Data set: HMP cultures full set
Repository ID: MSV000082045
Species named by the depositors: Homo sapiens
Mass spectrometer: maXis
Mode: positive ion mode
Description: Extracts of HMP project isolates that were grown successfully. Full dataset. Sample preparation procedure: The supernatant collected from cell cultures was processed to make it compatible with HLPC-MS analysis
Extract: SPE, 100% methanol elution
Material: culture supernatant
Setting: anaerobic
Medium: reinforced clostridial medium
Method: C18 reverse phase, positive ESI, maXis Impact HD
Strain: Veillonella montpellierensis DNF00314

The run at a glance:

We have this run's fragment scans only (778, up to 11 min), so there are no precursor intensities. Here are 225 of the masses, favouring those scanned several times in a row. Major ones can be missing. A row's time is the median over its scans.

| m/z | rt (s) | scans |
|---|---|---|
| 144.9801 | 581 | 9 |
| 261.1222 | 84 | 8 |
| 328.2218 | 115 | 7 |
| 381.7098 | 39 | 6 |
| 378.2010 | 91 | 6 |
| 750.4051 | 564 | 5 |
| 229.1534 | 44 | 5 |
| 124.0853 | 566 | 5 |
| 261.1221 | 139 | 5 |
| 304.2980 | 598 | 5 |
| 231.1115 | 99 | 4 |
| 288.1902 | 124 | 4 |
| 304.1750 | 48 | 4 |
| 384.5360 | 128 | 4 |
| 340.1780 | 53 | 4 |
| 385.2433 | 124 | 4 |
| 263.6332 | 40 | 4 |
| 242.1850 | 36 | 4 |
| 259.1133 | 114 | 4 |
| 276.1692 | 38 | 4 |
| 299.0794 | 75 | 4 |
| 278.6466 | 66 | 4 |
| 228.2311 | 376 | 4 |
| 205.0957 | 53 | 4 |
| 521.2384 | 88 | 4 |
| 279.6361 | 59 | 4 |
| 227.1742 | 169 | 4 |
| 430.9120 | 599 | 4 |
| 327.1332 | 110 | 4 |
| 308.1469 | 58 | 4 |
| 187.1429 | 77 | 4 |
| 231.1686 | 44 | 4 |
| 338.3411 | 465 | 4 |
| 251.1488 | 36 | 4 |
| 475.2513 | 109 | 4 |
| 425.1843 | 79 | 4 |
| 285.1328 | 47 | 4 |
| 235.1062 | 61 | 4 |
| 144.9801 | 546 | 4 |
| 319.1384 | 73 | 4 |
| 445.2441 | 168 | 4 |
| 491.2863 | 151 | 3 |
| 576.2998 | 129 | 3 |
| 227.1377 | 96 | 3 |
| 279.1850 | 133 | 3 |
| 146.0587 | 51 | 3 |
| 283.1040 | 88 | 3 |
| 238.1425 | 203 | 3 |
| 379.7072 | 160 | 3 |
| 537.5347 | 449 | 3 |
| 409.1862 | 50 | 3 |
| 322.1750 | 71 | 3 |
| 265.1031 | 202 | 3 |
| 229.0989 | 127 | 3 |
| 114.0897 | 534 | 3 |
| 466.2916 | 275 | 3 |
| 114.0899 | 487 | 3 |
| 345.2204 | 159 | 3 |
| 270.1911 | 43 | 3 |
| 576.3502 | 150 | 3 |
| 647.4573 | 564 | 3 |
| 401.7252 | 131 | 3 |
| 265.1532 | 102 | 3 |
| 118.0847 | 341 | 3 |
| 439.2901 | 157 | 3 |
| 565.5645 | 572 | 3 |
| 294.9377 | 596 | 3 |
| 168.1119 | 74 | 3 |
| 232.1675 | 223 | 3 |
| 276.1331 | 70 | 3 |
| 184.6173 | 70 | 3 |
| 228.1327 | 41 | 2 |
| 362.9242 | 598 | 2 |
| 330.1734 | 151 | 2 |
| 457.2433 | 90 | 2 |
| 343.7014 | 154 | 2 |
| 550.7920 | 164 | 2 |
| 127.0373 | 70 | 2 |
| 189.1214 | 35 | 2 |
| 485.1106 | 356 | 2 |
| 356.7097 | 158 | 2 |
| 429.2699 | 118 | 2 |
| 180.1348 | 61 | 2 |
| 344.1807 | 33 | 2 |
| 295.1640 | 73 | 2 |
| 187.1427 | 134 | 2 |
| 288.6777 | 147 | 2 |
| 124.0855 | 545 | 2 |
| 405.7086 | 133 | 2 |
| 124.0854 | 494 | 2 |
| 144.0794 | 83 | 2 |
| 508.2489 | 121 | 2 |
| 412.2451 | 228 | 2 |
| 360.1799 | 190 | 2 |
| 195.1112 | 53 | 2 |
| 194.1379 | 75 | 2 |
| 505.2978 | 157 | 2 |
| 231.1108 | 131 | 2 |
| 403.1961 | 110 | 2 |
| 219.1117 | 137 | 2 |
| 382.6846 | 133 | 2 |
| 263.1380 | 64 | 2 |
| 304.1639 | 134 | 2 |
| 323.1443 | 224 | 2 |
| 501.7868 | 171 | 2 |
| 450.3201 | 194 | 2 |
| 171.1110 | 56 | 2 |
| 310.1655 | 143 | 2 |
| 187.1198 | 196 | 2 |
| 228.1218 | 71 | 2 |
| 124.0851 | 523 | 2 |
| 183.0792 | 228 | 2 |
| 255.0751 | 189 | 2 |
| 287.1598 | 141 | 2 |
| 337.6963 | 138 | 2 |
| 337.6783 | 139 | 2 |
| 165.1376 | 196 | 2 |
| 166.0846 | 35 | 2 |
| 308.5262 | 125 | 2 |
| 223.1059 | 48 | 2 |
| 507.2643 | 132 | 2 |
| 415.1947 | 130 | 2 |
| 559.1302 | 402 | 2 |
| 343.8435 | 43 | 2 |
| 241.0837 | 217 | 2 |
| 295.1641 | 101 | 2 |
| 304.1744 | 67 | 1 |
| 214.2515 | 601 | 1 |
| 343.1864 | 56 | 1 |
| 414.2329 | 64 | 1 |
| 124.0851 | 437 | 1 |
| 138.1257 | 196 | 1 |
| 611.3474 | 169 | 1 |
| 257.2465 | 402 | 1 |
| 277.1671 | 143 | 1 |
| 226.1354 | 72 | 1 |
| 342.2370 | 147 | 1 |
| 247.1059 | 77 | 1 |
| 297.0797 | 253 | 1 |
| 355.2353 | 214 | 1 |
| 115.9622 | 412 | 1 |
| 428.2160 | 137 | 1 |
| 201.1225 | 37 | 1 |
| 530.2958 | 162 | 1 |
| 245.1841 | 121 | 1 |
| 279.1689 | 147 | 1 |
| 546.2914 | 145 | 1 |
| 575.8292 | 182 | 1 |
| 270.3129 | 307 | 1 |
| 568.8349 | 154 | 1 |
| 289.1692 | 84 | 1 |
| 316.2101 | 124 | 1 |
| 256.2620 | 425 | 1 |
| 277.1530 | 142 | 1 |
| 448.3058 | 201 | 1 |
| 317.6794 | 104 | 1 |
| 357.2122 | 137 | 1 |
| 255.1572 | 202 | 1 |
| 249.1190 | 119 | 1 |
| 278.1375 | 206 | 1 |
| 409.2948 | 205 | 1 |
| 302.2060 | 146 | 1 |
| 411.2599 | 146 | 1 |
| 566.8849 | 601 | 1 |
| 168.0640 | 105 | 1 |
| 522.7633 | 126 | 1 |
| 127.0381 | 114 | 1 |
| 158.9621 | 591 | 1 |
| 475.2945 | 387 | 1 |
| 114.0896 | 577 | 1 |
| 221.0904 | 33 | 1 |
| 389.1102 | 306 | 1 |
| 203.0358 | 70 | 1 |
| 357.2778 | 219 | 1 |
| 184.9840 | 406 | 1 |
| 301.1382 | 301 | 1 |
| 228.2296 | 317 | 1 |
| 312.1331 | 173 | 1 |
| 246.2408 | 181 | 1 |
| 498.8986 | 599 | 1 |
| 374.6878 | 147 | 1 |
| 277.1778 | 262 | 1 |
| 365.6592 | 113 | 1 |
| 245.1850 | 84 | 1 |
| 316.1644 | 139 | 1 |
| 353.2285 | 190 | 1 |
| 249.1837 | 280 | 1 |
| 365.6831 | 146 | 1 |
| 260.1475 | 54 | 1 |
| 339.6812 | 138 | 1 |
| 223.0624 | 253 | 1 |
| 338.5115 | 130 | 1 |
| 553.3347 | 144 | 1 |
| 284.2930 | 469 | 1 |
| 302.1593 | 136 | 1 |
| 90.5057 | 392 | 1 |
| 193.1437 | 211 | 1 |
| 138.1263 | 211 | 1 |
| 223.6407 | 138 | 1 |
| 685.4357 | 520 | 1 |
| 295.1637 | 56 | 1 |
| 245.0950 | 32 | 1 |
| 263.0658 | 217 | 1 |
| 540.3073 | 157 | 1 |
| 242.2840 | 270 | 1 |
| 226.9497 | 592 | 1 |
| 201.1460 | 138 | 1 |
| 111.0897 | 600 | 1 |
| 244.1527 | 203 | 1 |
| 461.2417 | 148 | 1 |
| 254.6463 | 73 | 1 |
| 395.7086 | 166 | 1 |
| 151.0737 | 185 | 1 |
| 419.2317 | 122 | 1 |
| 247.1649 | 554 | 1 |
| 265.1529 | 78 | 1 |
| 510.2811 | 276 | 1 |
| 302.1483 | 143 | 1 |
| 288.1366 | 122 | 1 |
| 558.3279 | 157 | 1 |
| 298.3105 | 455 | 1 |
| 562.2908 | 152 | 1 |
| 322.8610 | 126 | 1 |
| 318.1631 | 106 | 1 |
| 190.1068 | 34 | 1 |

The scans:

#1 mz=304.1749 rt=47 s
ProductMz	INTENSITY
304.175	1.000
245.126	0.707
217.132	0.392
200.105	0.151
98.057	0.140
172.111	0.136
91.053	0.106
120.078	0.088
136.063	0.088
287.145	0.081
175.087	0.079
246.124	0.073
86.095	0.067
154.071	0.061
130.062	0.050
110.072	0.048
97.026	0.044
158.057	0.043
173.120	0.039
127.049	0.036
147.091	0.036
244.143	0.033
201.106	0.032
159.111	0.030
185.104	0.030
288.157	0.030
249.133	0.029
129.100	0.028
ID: [M+H]+ of C15H21N5O2; probably N=C(N)NCCCC1NC(=O)C(Cc2ccccc2)NC1=O or a near isomer.
Peak formulas, by exact mass: 304.175 = C15H22N5O2+ (precursor); 249.133 = C12H17N4O2+; 246.124 = C13H16N3O2+; 244.143 = C14H18N3O+; 175.087 = C10H11N2O+; 172.111 = C12H14N+; 154.071 = C5H8N5O+; 147.091 = C9H11N2+; 136.063 = C7H8N2O+•; 130.062 = C4H8N3O2+; 110.072 = C5H8N3+; 91.053 = C7H7+; 86.095 = C5H12N+

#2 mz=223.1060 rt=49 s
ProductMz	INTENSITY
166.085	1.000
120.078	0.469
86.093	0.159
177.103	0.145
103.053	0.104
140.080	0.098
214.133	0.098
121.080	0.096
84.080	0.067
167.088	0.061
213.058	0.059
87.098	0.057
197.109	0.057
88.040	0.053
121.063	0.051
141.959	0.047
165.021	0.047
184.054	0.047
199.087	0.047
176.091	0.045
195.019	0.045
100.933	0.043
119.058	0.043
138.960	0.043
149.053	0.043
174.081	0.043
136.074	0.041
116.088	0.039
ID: Tentatively Glycyl-phenylalanine, NCC(=O)NC(Cc1ccccc1)C(=O)O or a related isomer (C11H14N2O3, [M+H]+).
Peak formulas, by exact mass: 166.085 = C9H12NO2+; 136.074 = C8H10NO+; 88.040 = C3H6NO2+; 84.080 = C5H10N+

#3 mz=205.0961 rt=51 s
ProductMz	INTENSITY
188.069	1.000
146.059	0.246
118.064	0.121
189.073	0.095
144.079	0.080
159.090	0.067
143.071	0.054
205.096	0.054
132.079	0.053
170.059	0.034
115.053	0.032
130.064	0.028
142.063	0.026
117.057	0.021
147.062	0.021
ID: [M+H]+ of Tryptophan (C11H12N2O2); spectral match. NC(Cc1c[nH]c2ccccc12)C(=O)O Could also be O=C(O)CNCc1c[nH]c2ccccc12.
Peak formulas, by exact mass: 205.096 = C11H13N2O2+ (precursor); 188.069 = C11H10NO2+; 170.059 = C11H8NO+; 159.090 = C10H11N2+; 146.059 = C9H8NO+; 144.079 = C10H10N+; 130.064 = C9H8N+; 118.064 = C8H8N+; 115.053 = C9H7+

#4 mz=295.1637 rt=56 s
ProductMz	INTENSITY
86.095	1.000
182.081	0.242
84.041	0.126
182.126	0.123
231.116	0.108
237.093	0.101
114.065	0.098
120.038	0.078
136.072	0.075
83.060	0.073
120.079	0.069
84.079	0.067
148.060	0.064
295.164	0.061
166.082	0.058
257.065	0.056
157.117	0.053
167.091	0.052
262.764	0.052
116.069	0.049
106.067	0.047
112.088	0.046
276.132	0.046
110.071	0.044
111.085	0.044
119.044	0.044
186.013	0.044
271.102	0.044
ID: Tentatively Ile-Tyr, CCC(C)C(N)C(=O)NC(Cc1ccc(O)cc1)C(=O)O or a related isomer (C15H22N2O4, [M+H]+). Likely class: Carboxylic acids and derivatives.
Peak formulas, by exact mass: 295.164 = C15H23N2O4+ (precursor); 182.081 = C9H12NO3+; 148.060 = C5H10NO4+; 119.044 = C3H7N2O3+; 116.069 = C5H10NO2+; 86.095 = C5H12N+; 83.060 = C4H7N2+
Candidates for C15H22N2O4 [M+H]+, with the chance of each: Ile-Tyr, CCC(C)C(N)C(=O)NC(Cc1ccc(O)cc1)C(=O)O (0.22); H-Leu-Tyr-OH, CC(C)CC(N)C(=O)NC(Cc1ccc(O)cc1)C(=O)O (0.16); other (0.62)

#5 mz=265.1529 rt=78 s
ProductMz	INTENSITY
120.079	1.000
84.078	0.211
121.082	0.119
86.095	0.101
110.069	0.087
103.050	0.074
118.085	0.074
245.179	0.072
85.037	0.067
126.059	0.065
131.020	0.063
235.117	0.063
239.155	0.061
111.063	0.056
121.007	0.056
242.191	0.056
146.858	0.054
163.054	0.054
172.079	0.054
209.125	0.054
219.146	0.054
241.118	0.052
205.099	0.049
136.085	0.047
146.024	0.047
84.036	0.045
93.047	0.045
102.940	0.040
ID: Tentatively Phenylalanylvaline, CC(C)C(NC(=O)C(N)Cc1ccccc1)C(=O)O or a related isomer (C14H20N2O3, [M+H]+). This scan alone may not settle the call.
Peak formulas, by exact mass: 118.085 = C5H12NO2+; 103.050 = C3H7N2O2+; 86.095 = C5H12N+
Candidates for C14H20N2O3 [M+H]+, with the chance of each: Phenylalanylvaline, CC(C)C(NC(=O)C(N)Cc1ccccc1)C(=O)O (0.16); other (0.84)

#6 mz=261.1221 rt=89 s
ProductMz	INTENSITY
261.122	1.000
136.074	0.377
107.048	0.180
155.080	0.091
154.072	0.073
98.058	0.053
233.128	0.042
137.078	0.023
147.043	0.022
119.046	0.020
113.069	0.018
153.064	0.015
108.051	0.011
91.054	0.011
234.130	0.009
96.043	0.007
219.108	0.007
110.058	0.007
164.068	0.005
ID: Level 3: C14H16N2O3 | [M+H]+ | cyclo(tyrosyl-prolyl) or isomer | O=C1C(Cc2ccc(O)cc2)N=C(O)C2CCCN12.
Peak formulas, by exact mass: 261.122 = C14H17N2O3+ (precursor); 233.128 = C13H17N2O2+; 155.080 = C7H11N2O2+; 147.043 = C9H7O2+; 136.074 = C8H10NO+; 107.048 = C7H7O+; 91.054 = C7H7+

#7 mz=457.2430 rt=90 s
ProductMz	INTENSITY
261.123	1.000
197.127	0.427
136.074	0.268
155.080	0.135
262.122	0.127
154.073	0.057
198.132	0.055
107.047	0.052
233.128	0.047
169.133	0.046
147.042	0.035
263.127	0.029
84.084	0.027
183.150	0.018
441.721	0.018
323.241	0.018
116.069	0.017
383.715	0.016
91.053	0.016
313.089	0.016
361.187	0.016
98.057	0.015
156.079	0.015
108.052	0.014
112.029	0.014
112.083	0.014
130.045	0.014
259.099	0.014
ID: Tentatively Mabetailiamide, CC(C)C1NC(=O)C2CCCN2C(=O)C(Cc2ccc(O)cc2)NC(=O)C2CCCN2C1=O or a related isomer (C24H32N4O5, [M+H]+).
Peak formulas, by exact mass: 262.122 = C18H16NO+; 261.123 = C14H17N2O3+; 233.128 = C13H17N2O2+; 197.127 = C10H17N2O2+; 169.133 = C9H17N2O+; 155.080 = C7H11N2O2+

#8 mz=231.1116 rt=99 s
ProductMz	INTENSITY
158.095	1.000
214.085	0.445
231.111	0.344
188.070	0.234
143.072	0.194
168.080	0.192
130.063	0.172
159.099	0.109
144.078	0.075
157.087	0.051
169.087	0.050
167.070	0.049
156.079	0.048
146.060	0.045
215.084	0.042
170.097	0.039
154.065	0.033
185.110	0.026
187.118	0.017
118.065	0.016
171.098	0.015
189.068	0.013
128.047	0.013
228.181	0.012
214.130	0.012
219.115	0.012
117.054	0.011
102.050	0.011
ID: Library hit: Tetrahydroharman-3-carboxylic acid; C13H14N2O2; [M+H]+; CC1NC(C(=O)O)Cc2c1[nH]c1ccccc21.
Peak formulas, by exact mass: 231.111 = C13H15N2O2+ (precursor); 214.085 = C13H12NO2+; 188.070 = C11H10NO2+; 170.097 = C12H12N+; 168.080 = C12H10N+; 158.095 = C11H12N+; 156.079 = C11H10N+; 154.065 = C11H8N+; 146.060 = C9H8NO+; 143.072 = C10H9N+•; 118.065 = C8H8N+

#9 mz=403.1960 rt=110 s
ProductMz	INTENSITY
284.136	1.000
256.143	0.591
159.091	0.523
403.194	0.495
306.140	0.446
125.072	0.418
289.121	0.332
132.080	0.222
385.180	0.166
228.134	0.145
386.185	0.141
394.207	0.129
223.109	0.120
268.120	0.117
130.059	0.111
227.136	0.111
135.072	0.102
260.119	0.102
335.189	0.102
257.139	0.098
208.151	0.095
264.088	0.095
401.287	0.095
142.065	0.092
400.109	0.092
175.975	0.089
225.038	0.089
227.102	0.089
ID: Tentatively CC(O)C(NC(=O)C(Cc1c[nH]c2ccccc12)NC(=O)C1CCCN1)C(=O)O or a related isomer (C20H26N4O5, [M+H]+). This scan alone may not settle the call.
Peak formulas, by exact mass: 403.194 = C20H27N4O5+ (precursor); 289.121 = C18H15N3O+•; 268.120 = C16H16N2O2+•; 257.139 = C14H17N4O+; 256.143 = C15H18N3O+; 228.134 = C10H18N3O3+; 227.102 = C10H15N2O4+; 223.109 = C14H13N3+•; 159.091 = C10H11N2+; 142.065 = C10H8N+; 132.080 = C9H10N+; 125.072 = C6H9N2O+

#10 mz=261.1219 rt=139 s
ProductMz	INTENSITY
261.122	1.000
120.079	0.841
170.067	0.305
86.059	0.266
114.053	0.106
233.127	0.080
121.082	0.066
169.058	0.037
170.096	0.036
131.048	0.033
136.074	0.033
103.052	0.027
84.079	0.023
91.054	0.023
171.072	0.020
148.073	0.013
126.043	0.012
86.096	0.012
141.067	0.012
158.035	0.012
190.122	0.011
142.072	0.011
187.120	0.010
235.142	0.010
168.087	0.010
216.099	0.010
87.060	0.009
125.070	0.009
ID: Formula C14H16N2O3, ion [M+H]+. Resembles cyclo(Phe-4-Hyp) (O=C1NC(Cc2ccccc2)C(=O)N2CC(O)CC12) but not peak for peak; possibly an isomer.
Peak formulas, by exact mass: 261.122 = C14H17N2O3+ (precursor); 233.127 = C13H17N2O2+; 170.067 = C7H10N2O3+•; 131.048 = C9H7O+

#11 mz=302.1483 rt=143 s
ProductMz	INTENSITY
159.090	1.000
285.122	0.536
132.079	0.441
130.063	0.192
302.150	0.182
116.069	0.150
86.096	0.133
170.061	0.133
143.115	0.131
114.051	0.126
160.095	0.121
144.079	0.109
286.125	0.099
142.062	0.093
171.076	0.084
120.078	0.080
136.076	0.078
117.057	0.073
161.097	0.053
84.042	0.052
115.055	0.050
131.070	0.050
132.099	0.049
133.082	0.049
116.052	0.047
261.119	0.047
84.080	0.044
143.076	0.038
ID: [M+H]+ of C16H19N3O3; probably trp-pro, NC(Cc1c[nH]c2ccccc12)C(=O)N1CCCC1C(=O)O or a near isomer.
Peak formulas, by exact mass: 302.150 = C16H20N3O3+ (precursor); 285.122 = C16H17N2O3+; 171.076 = C7H11N2O3+; 170.061 = C11H8NO+; 159.090 = C10H11N2+; 144.079 = C10H10N+; 136.076 = C8H10NO+; 131.070 = C6H11O3+; 86.096 = C5H12N+; 84.080 = C5H10N+

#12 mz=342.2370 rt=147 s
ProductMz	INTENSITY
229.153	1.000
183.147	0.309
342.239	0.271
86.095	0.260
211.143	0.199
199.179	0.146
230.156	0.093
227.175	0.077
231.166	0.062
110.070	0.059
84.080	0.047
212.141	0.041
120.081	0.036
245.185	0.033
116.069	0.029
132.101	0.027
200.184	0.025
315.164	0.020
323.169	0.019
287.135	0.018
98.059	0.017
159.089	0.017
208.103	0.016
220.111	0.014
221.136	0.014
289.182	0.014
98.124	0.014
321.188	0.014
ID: Level 3: C17H31N3O4 | [M+H]+ | diprotin A or isomer | OC(=O)C(NC(=O)C1CCCN1C(=O)C(N)C(C)CC)C(C)CC.
Peak formulas, by exact mass: 342.239 = C17H32N3O4+ (precursor); 229.153 = C11H21N2O3+; 211.143 = C11H19N2O2+; 183.147 = C10H19N2O+; 132.101 = C6H14NO2+; 98.059 = C5H8NO+

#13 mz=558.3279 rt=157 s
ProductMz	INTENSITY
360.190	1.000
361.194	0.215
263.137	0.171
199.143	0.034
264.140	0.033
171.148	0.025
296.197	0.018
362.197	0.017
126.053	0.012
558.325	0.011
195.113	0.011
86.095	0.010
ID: [M+H]+ of C29H43N5O6; probably CC(C)C(N)C(=O)NC(C(=O)N1CCCC1C(=O)N1CCCC1C(=O)NC(Cc1ccccc1)C(=O)O)C(C)C or a near isomer.
Peak formulas, by exact mass: 558.325 = C29H44N5O6+ (precursor); 360.190 = C19H26N3O4+; 263.137 = C14H19N2O3+

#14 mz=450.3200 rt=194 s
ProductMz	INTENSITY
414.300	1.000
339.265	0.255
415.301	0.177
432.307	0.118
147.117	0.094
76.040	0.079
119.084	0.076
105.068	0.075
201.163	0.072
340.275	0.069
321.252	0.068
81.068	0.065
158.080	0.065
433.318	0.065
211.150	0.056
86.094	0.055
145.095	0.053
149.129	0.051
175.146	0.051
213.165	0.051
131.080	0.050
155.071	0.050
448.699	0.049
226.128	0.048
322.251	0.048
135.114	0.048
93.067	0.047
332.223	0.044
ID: Glycoursodeoxycholic acid, CC(CCC(=O)NCC(=O)O)C1CCC2C3C(O)CC4CC(O)CCC4(C)C3CCC12C or a close isomer (C26H43NO5, [M+H]+).
Peak formulas, by exact mass: 432.307 = C26H42NO4+; 414.300 = C26H40NO3+; 339.265 = C24H35O+; 332.223 = C20H30NO3+; 322.251 = C23H32N+; 201.163 = C15H21+; 158.080 = C7H12NO3+; 155.071 = C8H11O3+; 147.117 = C11H15+; 119.084 = C9H11+; 105.068 = C8H9+; 76.040 = C2H6NO2+

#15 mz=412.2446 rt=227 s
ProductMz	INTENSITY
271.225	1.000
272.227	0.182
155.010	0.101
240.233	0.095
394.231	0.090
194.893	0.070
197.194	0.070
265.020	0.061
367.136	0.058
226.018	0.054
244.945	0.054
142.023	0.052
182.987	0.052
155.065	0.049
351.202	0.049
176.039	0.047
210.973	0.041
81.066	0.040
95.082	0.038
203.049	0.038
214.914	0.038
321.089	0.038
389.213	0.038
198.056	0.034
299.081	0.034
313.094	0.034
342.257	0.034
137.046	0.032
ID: Lipid: LPE 13:0 (C18H38NO7P, [M+H]+).
Peak formulas, by exact mass: 271.225 = C16H31O3+; 240.233 = C15H30NO+; 155.010 = C3H8O5P+

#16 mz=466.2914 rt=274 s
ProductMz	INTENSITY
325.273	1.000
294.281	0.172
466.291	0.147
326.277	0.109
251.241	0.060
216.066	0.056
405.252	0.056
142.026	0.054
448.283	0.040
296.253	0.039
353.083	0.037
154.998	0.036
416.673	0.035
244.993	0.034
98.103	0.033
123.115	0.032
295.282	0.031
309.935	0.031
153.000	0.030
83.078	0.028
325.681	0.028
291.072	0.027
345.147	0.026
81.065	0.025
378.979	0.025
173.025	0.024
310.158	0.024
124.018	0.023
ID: [M+H]+ of LPE 17:1, C22H44NO7P (rule-based lipid annotation).
Peak formulas, by exact mass: 466.291 = C22H45NO7P+ (precursor); 448.283 = C22H43NO6P+; 325.273 = C20H37O3+; 142.026 = C2H9NO4P+

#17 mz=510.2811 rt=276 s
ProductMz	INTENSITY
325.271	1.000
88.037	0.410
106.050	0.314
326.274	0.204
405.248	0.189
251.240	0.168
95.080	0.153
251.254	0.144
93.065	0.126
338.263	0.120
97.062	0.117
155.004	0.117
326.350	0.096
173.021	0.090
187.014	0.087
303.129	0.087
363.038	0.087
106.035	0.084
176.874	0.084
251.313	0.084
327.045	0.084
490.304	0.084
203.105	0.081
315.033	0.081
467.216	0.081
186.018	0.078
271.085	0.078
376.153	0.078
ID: Likely the lipid LPS 17:1 (C23H44NO9P, [M+H]+).

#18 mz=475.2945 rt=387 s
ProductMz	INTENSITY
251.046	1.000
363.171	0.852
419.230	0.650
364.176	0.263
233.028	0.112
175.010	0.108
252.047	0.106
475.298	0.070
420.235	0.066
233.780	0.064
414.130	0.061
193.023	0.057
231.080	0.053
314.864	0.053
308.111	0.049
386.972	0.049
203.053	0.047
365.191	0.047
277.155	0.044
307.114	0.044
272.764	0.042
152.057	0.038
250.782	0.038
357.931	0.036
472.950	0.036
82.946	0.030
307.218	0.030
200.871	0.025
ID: Tentatively bis(2,4-ditert-butylphenyl) hydrogen phosphate, CC(C)(C)c1ccc(OP(=O)(O)Oc2ccc(C(C)(C)C)cc2C(C)(C)C)c(C(C)(C)C)c1 (C28H43O4P, [M+H]+). This scan alone may not settle the call.
Peak formulas, by exact mass: 475.298 = C28H44O4P+ (precursor); 363.171 = C20H28O4P+; 277.155 = C13H26O4P+; 251.046 = C12H12O4P+; 231.080 = C17H11O+
Candidates for C28H43O4P [M+H]+, with the chance of each: bis(2,4-ditert-butylphenyl) hydrogen phosphate, CC(C)(C)c1ccc(OP(=O)(O)Oc2ccc(C(C)(C)C)cc2C(C)(C)C)c(C(C)(C)C)c1 (0.52); bis(3,5-ditert-butylphenyl) hydrogen phosphate, CC(C)(C)c1cc(OP(=O)(O)Oc2cc(C(C)(C)C)cc(C(C)(C)C)c2)cc(C(C)(C)C)c1 (0.03); other (0.45)

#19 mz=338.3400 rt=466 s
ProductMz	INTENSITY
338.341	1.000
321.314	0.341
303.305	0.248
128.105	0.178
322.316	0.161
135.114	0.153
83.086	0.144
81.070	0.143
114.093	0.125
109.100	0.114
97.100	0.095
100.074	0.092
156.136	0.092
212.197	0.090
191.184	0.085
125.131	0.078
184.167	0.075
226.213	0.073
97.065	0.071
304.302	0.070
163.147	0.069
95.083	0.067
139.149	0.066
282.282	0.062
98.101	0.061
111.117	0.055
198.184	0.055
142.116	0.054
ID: Likely the lipid FA 22:1 amide (C22H43NO, [M+H]+).

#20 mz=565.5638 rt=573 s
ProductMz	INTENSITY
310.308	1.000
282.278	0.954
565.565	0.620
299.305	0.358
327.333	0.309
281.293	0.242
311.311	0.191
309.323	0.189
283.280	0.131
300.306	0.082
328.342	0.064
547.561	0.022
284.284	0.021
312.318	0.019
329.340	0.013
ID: [M+H]+ of C36H72N2O2; probably N-[2-(hexadecanoylamino)ethyl]octadecanamide, CCCCCCCCCCCCCCCCCC(=O)NCCNC(=O)CCCCCCCCCCCCCCC or a near isomer. Likely class: Fatty Acyls.
Peak formulas, by exact mass: 565.565 = C36H73N2O2+ (precursor); 310.308 = C20H40NO+; 309.323 = C20H41N2+; 299.305 = C18H39N2O+; 282.278 = C18H36NO+; 281.293 = C18H37N2+

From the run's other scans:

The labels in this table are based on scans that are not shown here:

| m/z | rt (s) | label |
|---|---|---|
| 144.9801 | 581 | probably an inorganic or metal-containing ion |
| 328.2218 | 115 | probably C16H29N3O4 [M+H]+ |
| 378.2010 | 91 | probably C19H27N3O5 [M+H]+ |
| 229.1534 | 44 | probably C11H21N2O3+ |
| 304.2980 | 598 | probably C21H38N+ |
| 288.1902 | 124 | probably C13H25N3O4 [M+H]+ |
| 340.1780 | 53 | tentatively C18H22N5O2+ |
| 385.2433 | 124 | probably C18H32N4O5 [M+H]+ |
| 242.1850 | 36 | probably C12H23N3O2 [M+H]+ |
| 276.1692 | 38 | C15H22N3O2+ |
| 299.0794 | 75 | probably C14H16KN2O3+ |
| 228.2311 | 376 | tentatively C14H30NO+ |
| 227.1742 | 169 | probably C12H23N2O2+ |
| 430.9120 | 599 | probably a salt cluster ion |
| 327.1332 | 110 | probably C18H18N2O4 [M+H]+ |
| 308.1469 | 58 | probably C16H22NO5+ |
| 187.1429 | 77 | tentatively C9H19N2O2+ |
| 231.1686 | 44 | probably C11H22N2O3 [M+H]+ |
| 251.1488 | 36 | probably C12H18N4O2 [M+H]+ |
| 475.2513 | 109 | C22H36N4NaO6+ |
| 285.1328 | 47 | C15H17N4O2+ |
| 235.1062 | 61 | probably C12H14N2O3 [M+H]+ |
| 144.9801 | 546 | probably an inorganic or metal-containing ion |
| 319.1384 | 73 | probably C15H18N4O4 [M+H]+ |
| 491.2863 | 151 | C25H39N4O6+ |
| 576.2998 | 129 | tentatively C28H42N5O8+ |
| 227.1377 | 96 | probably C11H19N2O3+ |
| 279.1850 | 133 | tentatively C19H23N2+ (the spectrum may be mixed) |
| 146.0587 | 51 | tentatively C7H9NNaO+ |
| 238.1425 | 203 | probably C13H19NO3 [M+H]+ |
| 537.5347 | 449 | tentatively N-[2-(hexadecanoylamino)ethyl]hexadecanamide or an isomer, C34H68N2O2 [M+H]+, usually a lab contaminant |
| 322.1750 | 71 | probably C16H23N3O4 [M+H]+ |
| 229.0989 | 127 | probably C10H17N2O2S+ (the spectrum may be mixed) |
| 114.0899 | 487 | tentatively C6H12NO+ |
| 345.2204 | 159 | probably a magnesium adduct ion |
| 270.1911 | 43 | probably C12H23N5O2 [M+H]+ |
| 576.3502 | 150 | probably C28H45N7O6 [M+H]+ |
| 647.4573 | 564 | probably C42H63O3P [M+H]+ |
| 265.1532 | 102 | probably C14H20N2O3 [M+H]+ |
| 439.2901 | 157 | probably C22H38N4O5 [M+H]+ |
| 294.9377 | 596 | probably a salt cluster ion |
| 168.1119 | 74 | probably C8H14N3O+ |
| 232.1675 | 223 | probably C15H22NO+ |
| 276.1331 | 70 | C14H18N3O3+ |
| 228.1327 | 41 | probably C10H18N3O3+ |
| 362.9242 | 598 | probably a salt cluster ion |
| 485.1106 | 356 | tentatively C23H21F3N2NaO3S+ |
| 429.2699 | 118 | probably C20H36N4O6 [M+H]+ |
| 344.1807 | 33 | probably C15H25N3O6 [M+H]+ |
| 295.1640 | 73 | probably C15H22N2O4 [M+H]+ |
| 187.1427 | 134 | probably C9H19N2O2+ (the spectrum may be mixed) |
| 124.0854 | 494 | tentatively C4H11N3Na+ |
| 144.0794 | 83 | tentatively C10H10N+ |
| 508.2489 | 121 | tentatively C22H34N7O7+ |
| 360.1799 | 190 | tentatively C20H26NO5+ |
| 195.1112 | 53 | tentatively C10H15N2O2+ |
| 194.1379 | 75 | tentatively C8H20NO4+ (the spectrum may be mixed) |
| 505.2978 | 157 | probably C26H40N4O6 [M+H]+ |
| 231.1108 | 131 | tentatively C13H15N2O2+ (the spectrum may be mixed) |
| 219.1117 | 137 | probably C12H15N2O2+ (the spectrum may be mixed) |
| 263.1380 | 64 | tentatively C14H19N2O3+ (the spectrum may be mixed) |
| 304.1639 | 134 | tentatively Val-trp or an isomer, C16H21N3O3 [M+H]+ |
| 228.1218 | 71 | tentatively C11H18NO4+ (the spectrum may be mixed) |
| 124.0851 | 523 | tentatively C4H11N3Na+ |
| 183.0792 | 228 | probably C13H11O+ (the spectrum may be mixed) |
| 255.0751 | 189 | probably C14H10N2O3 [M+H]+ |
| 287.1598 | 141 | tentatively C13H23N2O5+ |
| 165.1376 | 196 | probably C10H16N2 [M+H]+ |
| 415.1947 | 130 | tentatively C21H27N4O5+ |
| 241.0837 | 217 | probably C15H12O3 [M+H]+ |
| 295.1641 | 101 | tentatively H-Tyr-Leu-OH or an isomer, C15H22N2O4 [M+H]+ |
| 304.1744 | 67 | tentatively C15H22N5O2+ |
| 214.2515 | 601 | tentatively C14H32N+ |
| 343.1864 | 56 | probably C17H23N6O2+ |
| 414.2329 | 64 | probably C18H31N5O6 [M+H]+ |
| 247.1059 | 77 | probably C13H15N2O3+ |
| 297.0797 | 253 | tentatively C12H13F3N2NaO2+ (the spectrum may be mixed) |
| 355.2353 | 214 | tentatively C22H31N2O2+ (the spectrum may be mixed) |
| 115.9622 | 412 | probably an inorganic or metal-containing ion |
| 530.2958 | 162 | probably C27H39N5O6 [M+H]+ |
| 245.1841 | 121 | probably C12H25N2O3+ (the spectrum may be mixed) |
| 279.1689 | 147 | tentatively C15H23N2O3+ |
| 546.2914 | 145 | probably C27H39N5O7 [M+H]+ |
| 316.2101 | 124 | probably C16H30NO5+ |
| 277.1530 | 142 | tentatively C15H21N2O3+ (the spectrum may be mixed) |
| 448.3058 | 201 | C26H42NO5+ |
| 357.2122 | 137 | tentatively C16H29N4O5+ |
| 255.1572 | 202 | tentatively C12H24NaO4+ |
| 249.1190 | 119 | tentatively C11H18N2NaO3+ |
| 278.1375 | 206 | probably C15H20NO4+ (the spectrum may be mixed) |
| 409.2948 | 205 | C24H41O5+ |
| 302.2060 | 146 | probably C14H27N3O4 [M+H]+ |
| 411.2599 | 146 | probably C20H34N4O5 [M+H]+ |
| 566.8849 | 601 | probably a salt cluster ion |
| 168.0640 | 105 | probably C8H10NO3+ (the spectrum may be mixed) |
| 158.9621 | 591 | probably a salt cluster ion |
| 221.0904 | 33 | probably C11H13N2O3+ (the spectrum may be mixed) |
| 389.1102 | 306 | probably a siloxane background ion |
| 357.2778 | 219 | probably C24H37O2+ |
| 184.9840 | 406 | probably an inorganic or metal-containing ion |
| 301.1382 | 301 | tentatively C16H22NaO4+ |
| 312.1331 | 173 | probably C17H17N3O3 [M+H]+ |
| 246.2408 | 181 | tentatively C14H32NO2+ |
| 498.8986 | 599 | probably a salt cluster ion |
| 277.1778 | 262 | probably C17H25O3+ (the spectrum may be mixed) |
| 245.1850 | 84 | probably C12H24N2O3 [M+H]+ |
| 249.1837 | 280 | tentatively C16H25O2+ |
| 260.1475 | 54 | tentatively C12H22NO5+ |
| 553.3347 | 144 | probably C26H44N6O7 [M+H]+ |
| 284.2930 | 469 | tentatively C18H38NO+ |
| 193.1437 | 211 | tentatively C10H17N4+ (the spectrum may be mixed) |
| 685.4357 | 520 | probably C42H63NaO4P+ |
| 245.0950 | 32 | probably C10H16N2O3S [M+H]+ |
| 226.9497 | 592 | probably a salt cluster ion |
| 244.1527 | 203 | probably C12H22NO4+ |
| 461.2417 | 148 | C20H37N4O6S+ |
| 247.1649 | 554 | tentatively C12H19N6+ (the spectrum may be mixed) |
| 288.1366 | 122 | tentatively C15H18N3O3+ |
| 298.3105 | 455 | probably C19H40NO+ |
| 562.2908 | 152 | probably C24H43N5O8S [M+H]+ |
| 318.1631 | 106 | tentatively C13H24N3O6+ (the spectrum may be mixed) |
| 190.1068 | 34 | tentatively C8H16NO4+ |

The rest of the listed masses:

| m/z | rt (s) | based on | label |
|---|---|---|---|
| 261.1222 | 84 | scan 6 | tentatively cyclo(tyrosyl-prolyl) or an isomer, C14H16N2O3 [M+H]+ |
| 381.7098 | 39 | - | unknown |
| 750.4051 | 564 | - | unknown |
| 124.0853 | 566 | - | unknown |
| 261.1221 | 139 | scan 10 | tentatively cyclo(Phe-4-Hyp) or an isomer, C14H16N2O3 [M+H]+ |
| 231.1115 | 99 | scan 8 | putatively Tetrahydroharman-3-carboxylic acid, C13H14N2O2 [M+H]+ |
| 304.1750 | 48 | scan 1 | likely N=C(N)NCCCC1NC(=O)C(Cc2ccccc2)NC1=O or an isomer, C15H21N5O2 [M+H]+ |
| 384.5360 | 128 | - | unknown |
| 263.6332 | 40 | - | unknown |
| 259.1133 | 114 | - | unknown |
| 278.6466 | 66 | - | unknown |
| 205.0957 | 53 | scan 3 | putatively Tryptophan or an isomer, C11H12N2O2 [M+H]+ |
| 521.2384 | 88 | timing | probably [2M+H]+ of the molecule that gives 261.1222 (tentatively cyclo(tyrosyl-prolyl) or an isomer) |
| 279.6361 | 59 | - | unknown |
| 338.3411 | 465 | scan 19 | likely FA 22:1 amide, C22H43NO [M+H]+, usually a lab contaminant |
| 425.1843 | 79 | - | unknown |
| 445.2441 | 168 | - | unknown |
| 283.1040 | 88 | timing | probably [M+Na]+ of the molecule that gives 261.1222 (tentatively cyclo(tyrosyl-prolyl) or an isomer) |
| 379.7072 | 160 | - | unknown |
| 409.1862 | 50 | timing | probably [2M+H]+ of the molecule that gives 205.0957 (putatively Tryptophan or an isomer) |
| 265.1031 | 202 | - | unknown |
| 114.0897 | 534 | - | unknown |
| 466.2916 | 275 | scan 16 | LPE 17:1, C22H44NO7P [M+H]+ |
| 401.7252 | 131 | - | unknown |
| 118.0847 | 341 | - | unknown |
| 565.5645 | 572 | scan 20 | likely N-[2-(hexadecanoylamino)ethyl]octadecanamide or an isomer, C36H72N2O2 [M+H]+, usually a lab contaminant |
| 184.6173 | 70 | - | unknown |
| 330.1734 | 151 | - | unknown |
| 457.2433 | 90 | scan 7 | tentatively Mabetailiamide or an isomer, C24H32N4O5 [M+H]+ |
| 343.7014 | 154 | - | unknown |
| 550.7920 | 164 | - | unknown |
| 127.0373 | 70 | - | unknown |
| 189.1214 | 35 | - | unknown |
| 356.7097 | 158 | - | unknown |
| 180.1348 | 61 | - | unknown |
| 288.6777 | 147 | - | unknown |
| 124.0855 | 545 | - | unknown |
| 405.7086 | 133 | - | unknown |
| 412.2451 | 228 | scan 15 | LPE 13:0, C18H38NO7P [M+H]+ |
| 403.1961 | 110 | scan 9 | tentatively CC(O)C(NC(=O)C(Cc1c[nH]c2ccccc12)NC(=O)C1CCCN1)C(=O)O or an isomer, C20H26N4O5 [M+H]+ |
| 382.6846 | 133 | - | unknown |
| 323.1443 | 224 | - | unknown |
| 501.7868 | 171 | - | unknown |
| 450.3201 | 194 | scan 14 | Glycoursodeoxycholic acid or an isomer, C26H43NO5 [M+H]+ |
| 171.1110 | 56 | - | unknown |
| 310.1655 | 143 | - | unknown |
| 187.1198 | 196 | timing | probably [M+Na]+ of the molecule that gives 165.1376 (C10H16N2) |
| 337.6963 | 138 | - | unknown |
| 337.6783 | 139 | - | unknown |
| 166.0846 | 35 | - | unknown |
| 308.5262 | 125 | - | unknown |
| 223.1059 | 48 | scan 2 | tentatively Glycyl-phenylalanine or an isomer, C11H14N2O3 [M+H]+ |
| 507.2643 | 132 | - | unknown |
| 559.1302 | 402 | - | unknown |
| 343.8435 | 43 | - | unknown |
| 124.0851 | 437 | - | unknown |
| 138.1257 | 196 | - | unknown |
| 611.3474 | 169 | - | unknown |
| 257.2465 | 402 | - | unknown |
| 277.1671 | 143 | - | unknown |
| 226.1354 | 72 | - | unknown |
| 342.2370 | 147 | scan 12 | tentatively diprotin A or an isomer, C17H31N3O4 [M+H]+ |
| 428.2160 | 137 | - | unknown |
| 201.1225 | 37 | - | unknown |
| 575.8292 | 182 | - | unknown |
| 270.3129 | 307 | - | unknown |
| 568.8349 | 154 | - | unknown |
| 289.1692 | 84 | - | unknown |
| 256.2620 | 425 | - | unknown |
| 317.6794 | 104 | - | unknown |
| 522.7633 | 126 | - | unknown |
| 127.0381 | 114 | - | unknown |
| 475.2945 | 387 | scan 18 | tentatively bis(2,4-ditert-butylphenyl) hydrogen phosphate, C28H43O4P [M+H]+, usually a lab contaminant |
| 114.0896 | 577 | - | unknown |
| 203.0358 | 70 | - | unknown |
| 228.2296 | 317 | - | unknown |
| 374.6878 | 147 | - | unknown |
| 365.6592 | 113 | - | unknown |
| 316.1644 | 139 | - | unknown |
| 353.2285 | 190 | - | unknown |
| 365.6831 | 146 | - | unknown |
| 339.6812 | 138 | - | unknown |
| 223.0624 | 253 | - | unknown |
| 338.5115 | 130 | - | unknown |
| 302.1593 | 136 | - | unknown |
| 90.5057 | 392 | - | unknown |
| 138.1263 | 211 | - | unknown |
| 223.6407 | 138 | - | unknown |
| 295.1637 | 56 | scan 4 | tentatively Ile-Tyr or an isomer, C15H22N2O4 [M+H]+ |
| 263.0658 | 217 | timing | probably [M+Na]+ of the molecule that gives 241.0837 (C15H12O3) |
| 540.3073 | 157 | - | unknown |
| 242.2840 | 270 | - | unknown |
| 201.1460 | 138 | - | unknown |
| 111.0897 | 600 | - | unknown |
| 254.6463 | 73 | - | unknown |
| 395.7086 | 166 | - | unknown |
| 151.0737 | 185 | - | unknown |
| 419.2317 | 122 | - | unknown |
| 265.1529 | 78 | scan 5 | tentatively Phenylalanylvaline or an isomer, C14H20N2O3 [M+H]+ |
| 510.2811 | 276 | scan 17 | likely LPS 17:1, C23H44NO9P [M+H]+ |
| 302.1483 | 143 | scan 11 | likely trp-pro or an isomer, C16H19N3O3 [M+H]+ |
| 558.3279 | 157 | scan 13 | likely CC(C)C(N)C(=O)NC(C(=O)N1CCCC1C(=O)N1CCCC1C(=O)NC(Cc1ccccc1)C(=O)O)C(C)C or an isomer, C29H43N5O6 [M+H]+ |
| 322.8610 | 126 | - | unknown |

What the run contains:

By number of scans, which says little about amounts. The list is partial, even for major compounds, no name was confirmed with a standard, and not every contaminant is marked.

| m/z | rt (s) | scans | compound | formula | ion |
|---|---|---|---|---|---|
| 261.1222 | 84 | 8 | tentatively cyclo(tyrosyl-prolyl) or an isomer | C14H16N2O3 | [M+H]+ |
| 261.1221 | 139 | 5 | tentatively cyclo(Phe-4-Hyp) or an isomer | C14H16N2O3 | [M+H]+ |
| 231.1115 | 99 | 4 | putatively Tetrahydroharman-3-carboxylic acid | C13H14N2O2 | [M+H]+ |
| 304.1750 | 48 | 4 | likely N=C(N)NCCCC1NC(=O)C(Cc2ccccc2)NC1=O or an isomer | C15H21N5O2 | [M+H]+ |
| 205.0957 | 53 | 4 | putatively Tryptophan or an isomer | C11H12N2O2 | [M+H]+ |
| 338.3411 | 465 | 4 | likely FA 22:1 amide, usually a lab contaminant | C22H43NO | [M+H]+ |
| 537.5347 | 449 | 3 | tentatively N-[2-(hexadecanoylamino)ethyl]hexadecanamide or an isomer, usually a lab contaminant | C34H68N2O2 | [M+H]+ |
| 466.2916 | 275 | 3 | LPE 17:1 | C22H44NO7P | [M+H]+ |
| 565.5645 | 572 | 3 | likely N-[2-(hexadecanoylamino)ethyl]octadecanamide or an isomer, usually a lab contaminant | C36H72N2O2 | [M+H]+ |
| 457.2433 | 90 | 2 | tentatively Mabetailiamide or an isomer | C24H32N4O5 | [M+H]+ |
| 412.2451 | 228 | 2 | LPE 13:0 | C18H38NO7P | [M+H]+ |
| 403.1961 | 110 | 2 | tentatively CC(O)C(NC(=O)C(Cc1c[nH]c2ccccc12)NC(=O)C1CCCN1)C(=O)O or an isomer | C20H26N4O5 | [M+H]+ |
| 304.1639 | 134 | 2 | tentatively Val-trp or an isomer | C16H21N3O3 | [M+H]+ |
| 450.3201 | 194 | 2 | Glycoursodeoxycholic acid or an isomer | C26H43NO5 | [M+H]+ |
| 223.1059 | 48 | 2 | tentatively Glycyl-phenylalanine or an isomer | C11H14N2O3 | [M+H]+ |
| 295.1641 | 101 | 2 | tentatively H-Tyr-Leu-OH or an isomer | C15H22N2O4 | [M+H]+ |
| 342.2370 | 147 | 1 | tentatively diprotin A or an isomer | C17H31N3O4 | [M+H]+ |
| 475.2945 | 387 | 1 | tentatively bis(2,4-ditert-butylphenyl) hydrogen phosphate, usually a lab contaminant | C28H43O4P | [M+H]+ |
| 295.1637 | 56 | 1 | tentatively Ile-Tyr or an isomer | C15H22N2O4 | [M+H]+ |
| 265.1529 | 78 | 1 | tentatively Phenylalanylvaline or an isomer | C14H20N2O3 | [M+H]+ |
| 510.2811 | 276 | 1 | likely LPS 17:1 | C23H44NO9P | [M+H]+ |
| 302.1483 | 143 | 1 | likely trp-pro or an isomer | C16H19N3O3 | [M+H]+ |
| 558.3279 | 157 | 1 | likely CC(C)C(N)C(=O)NC(C(=O)N1CCCC1C(=O)N1CCCC1C(=O)NC(Cc1ccccc1)C(=O)O)C(C)C or an isomer | C29H43N5O6 | [M+H]+ |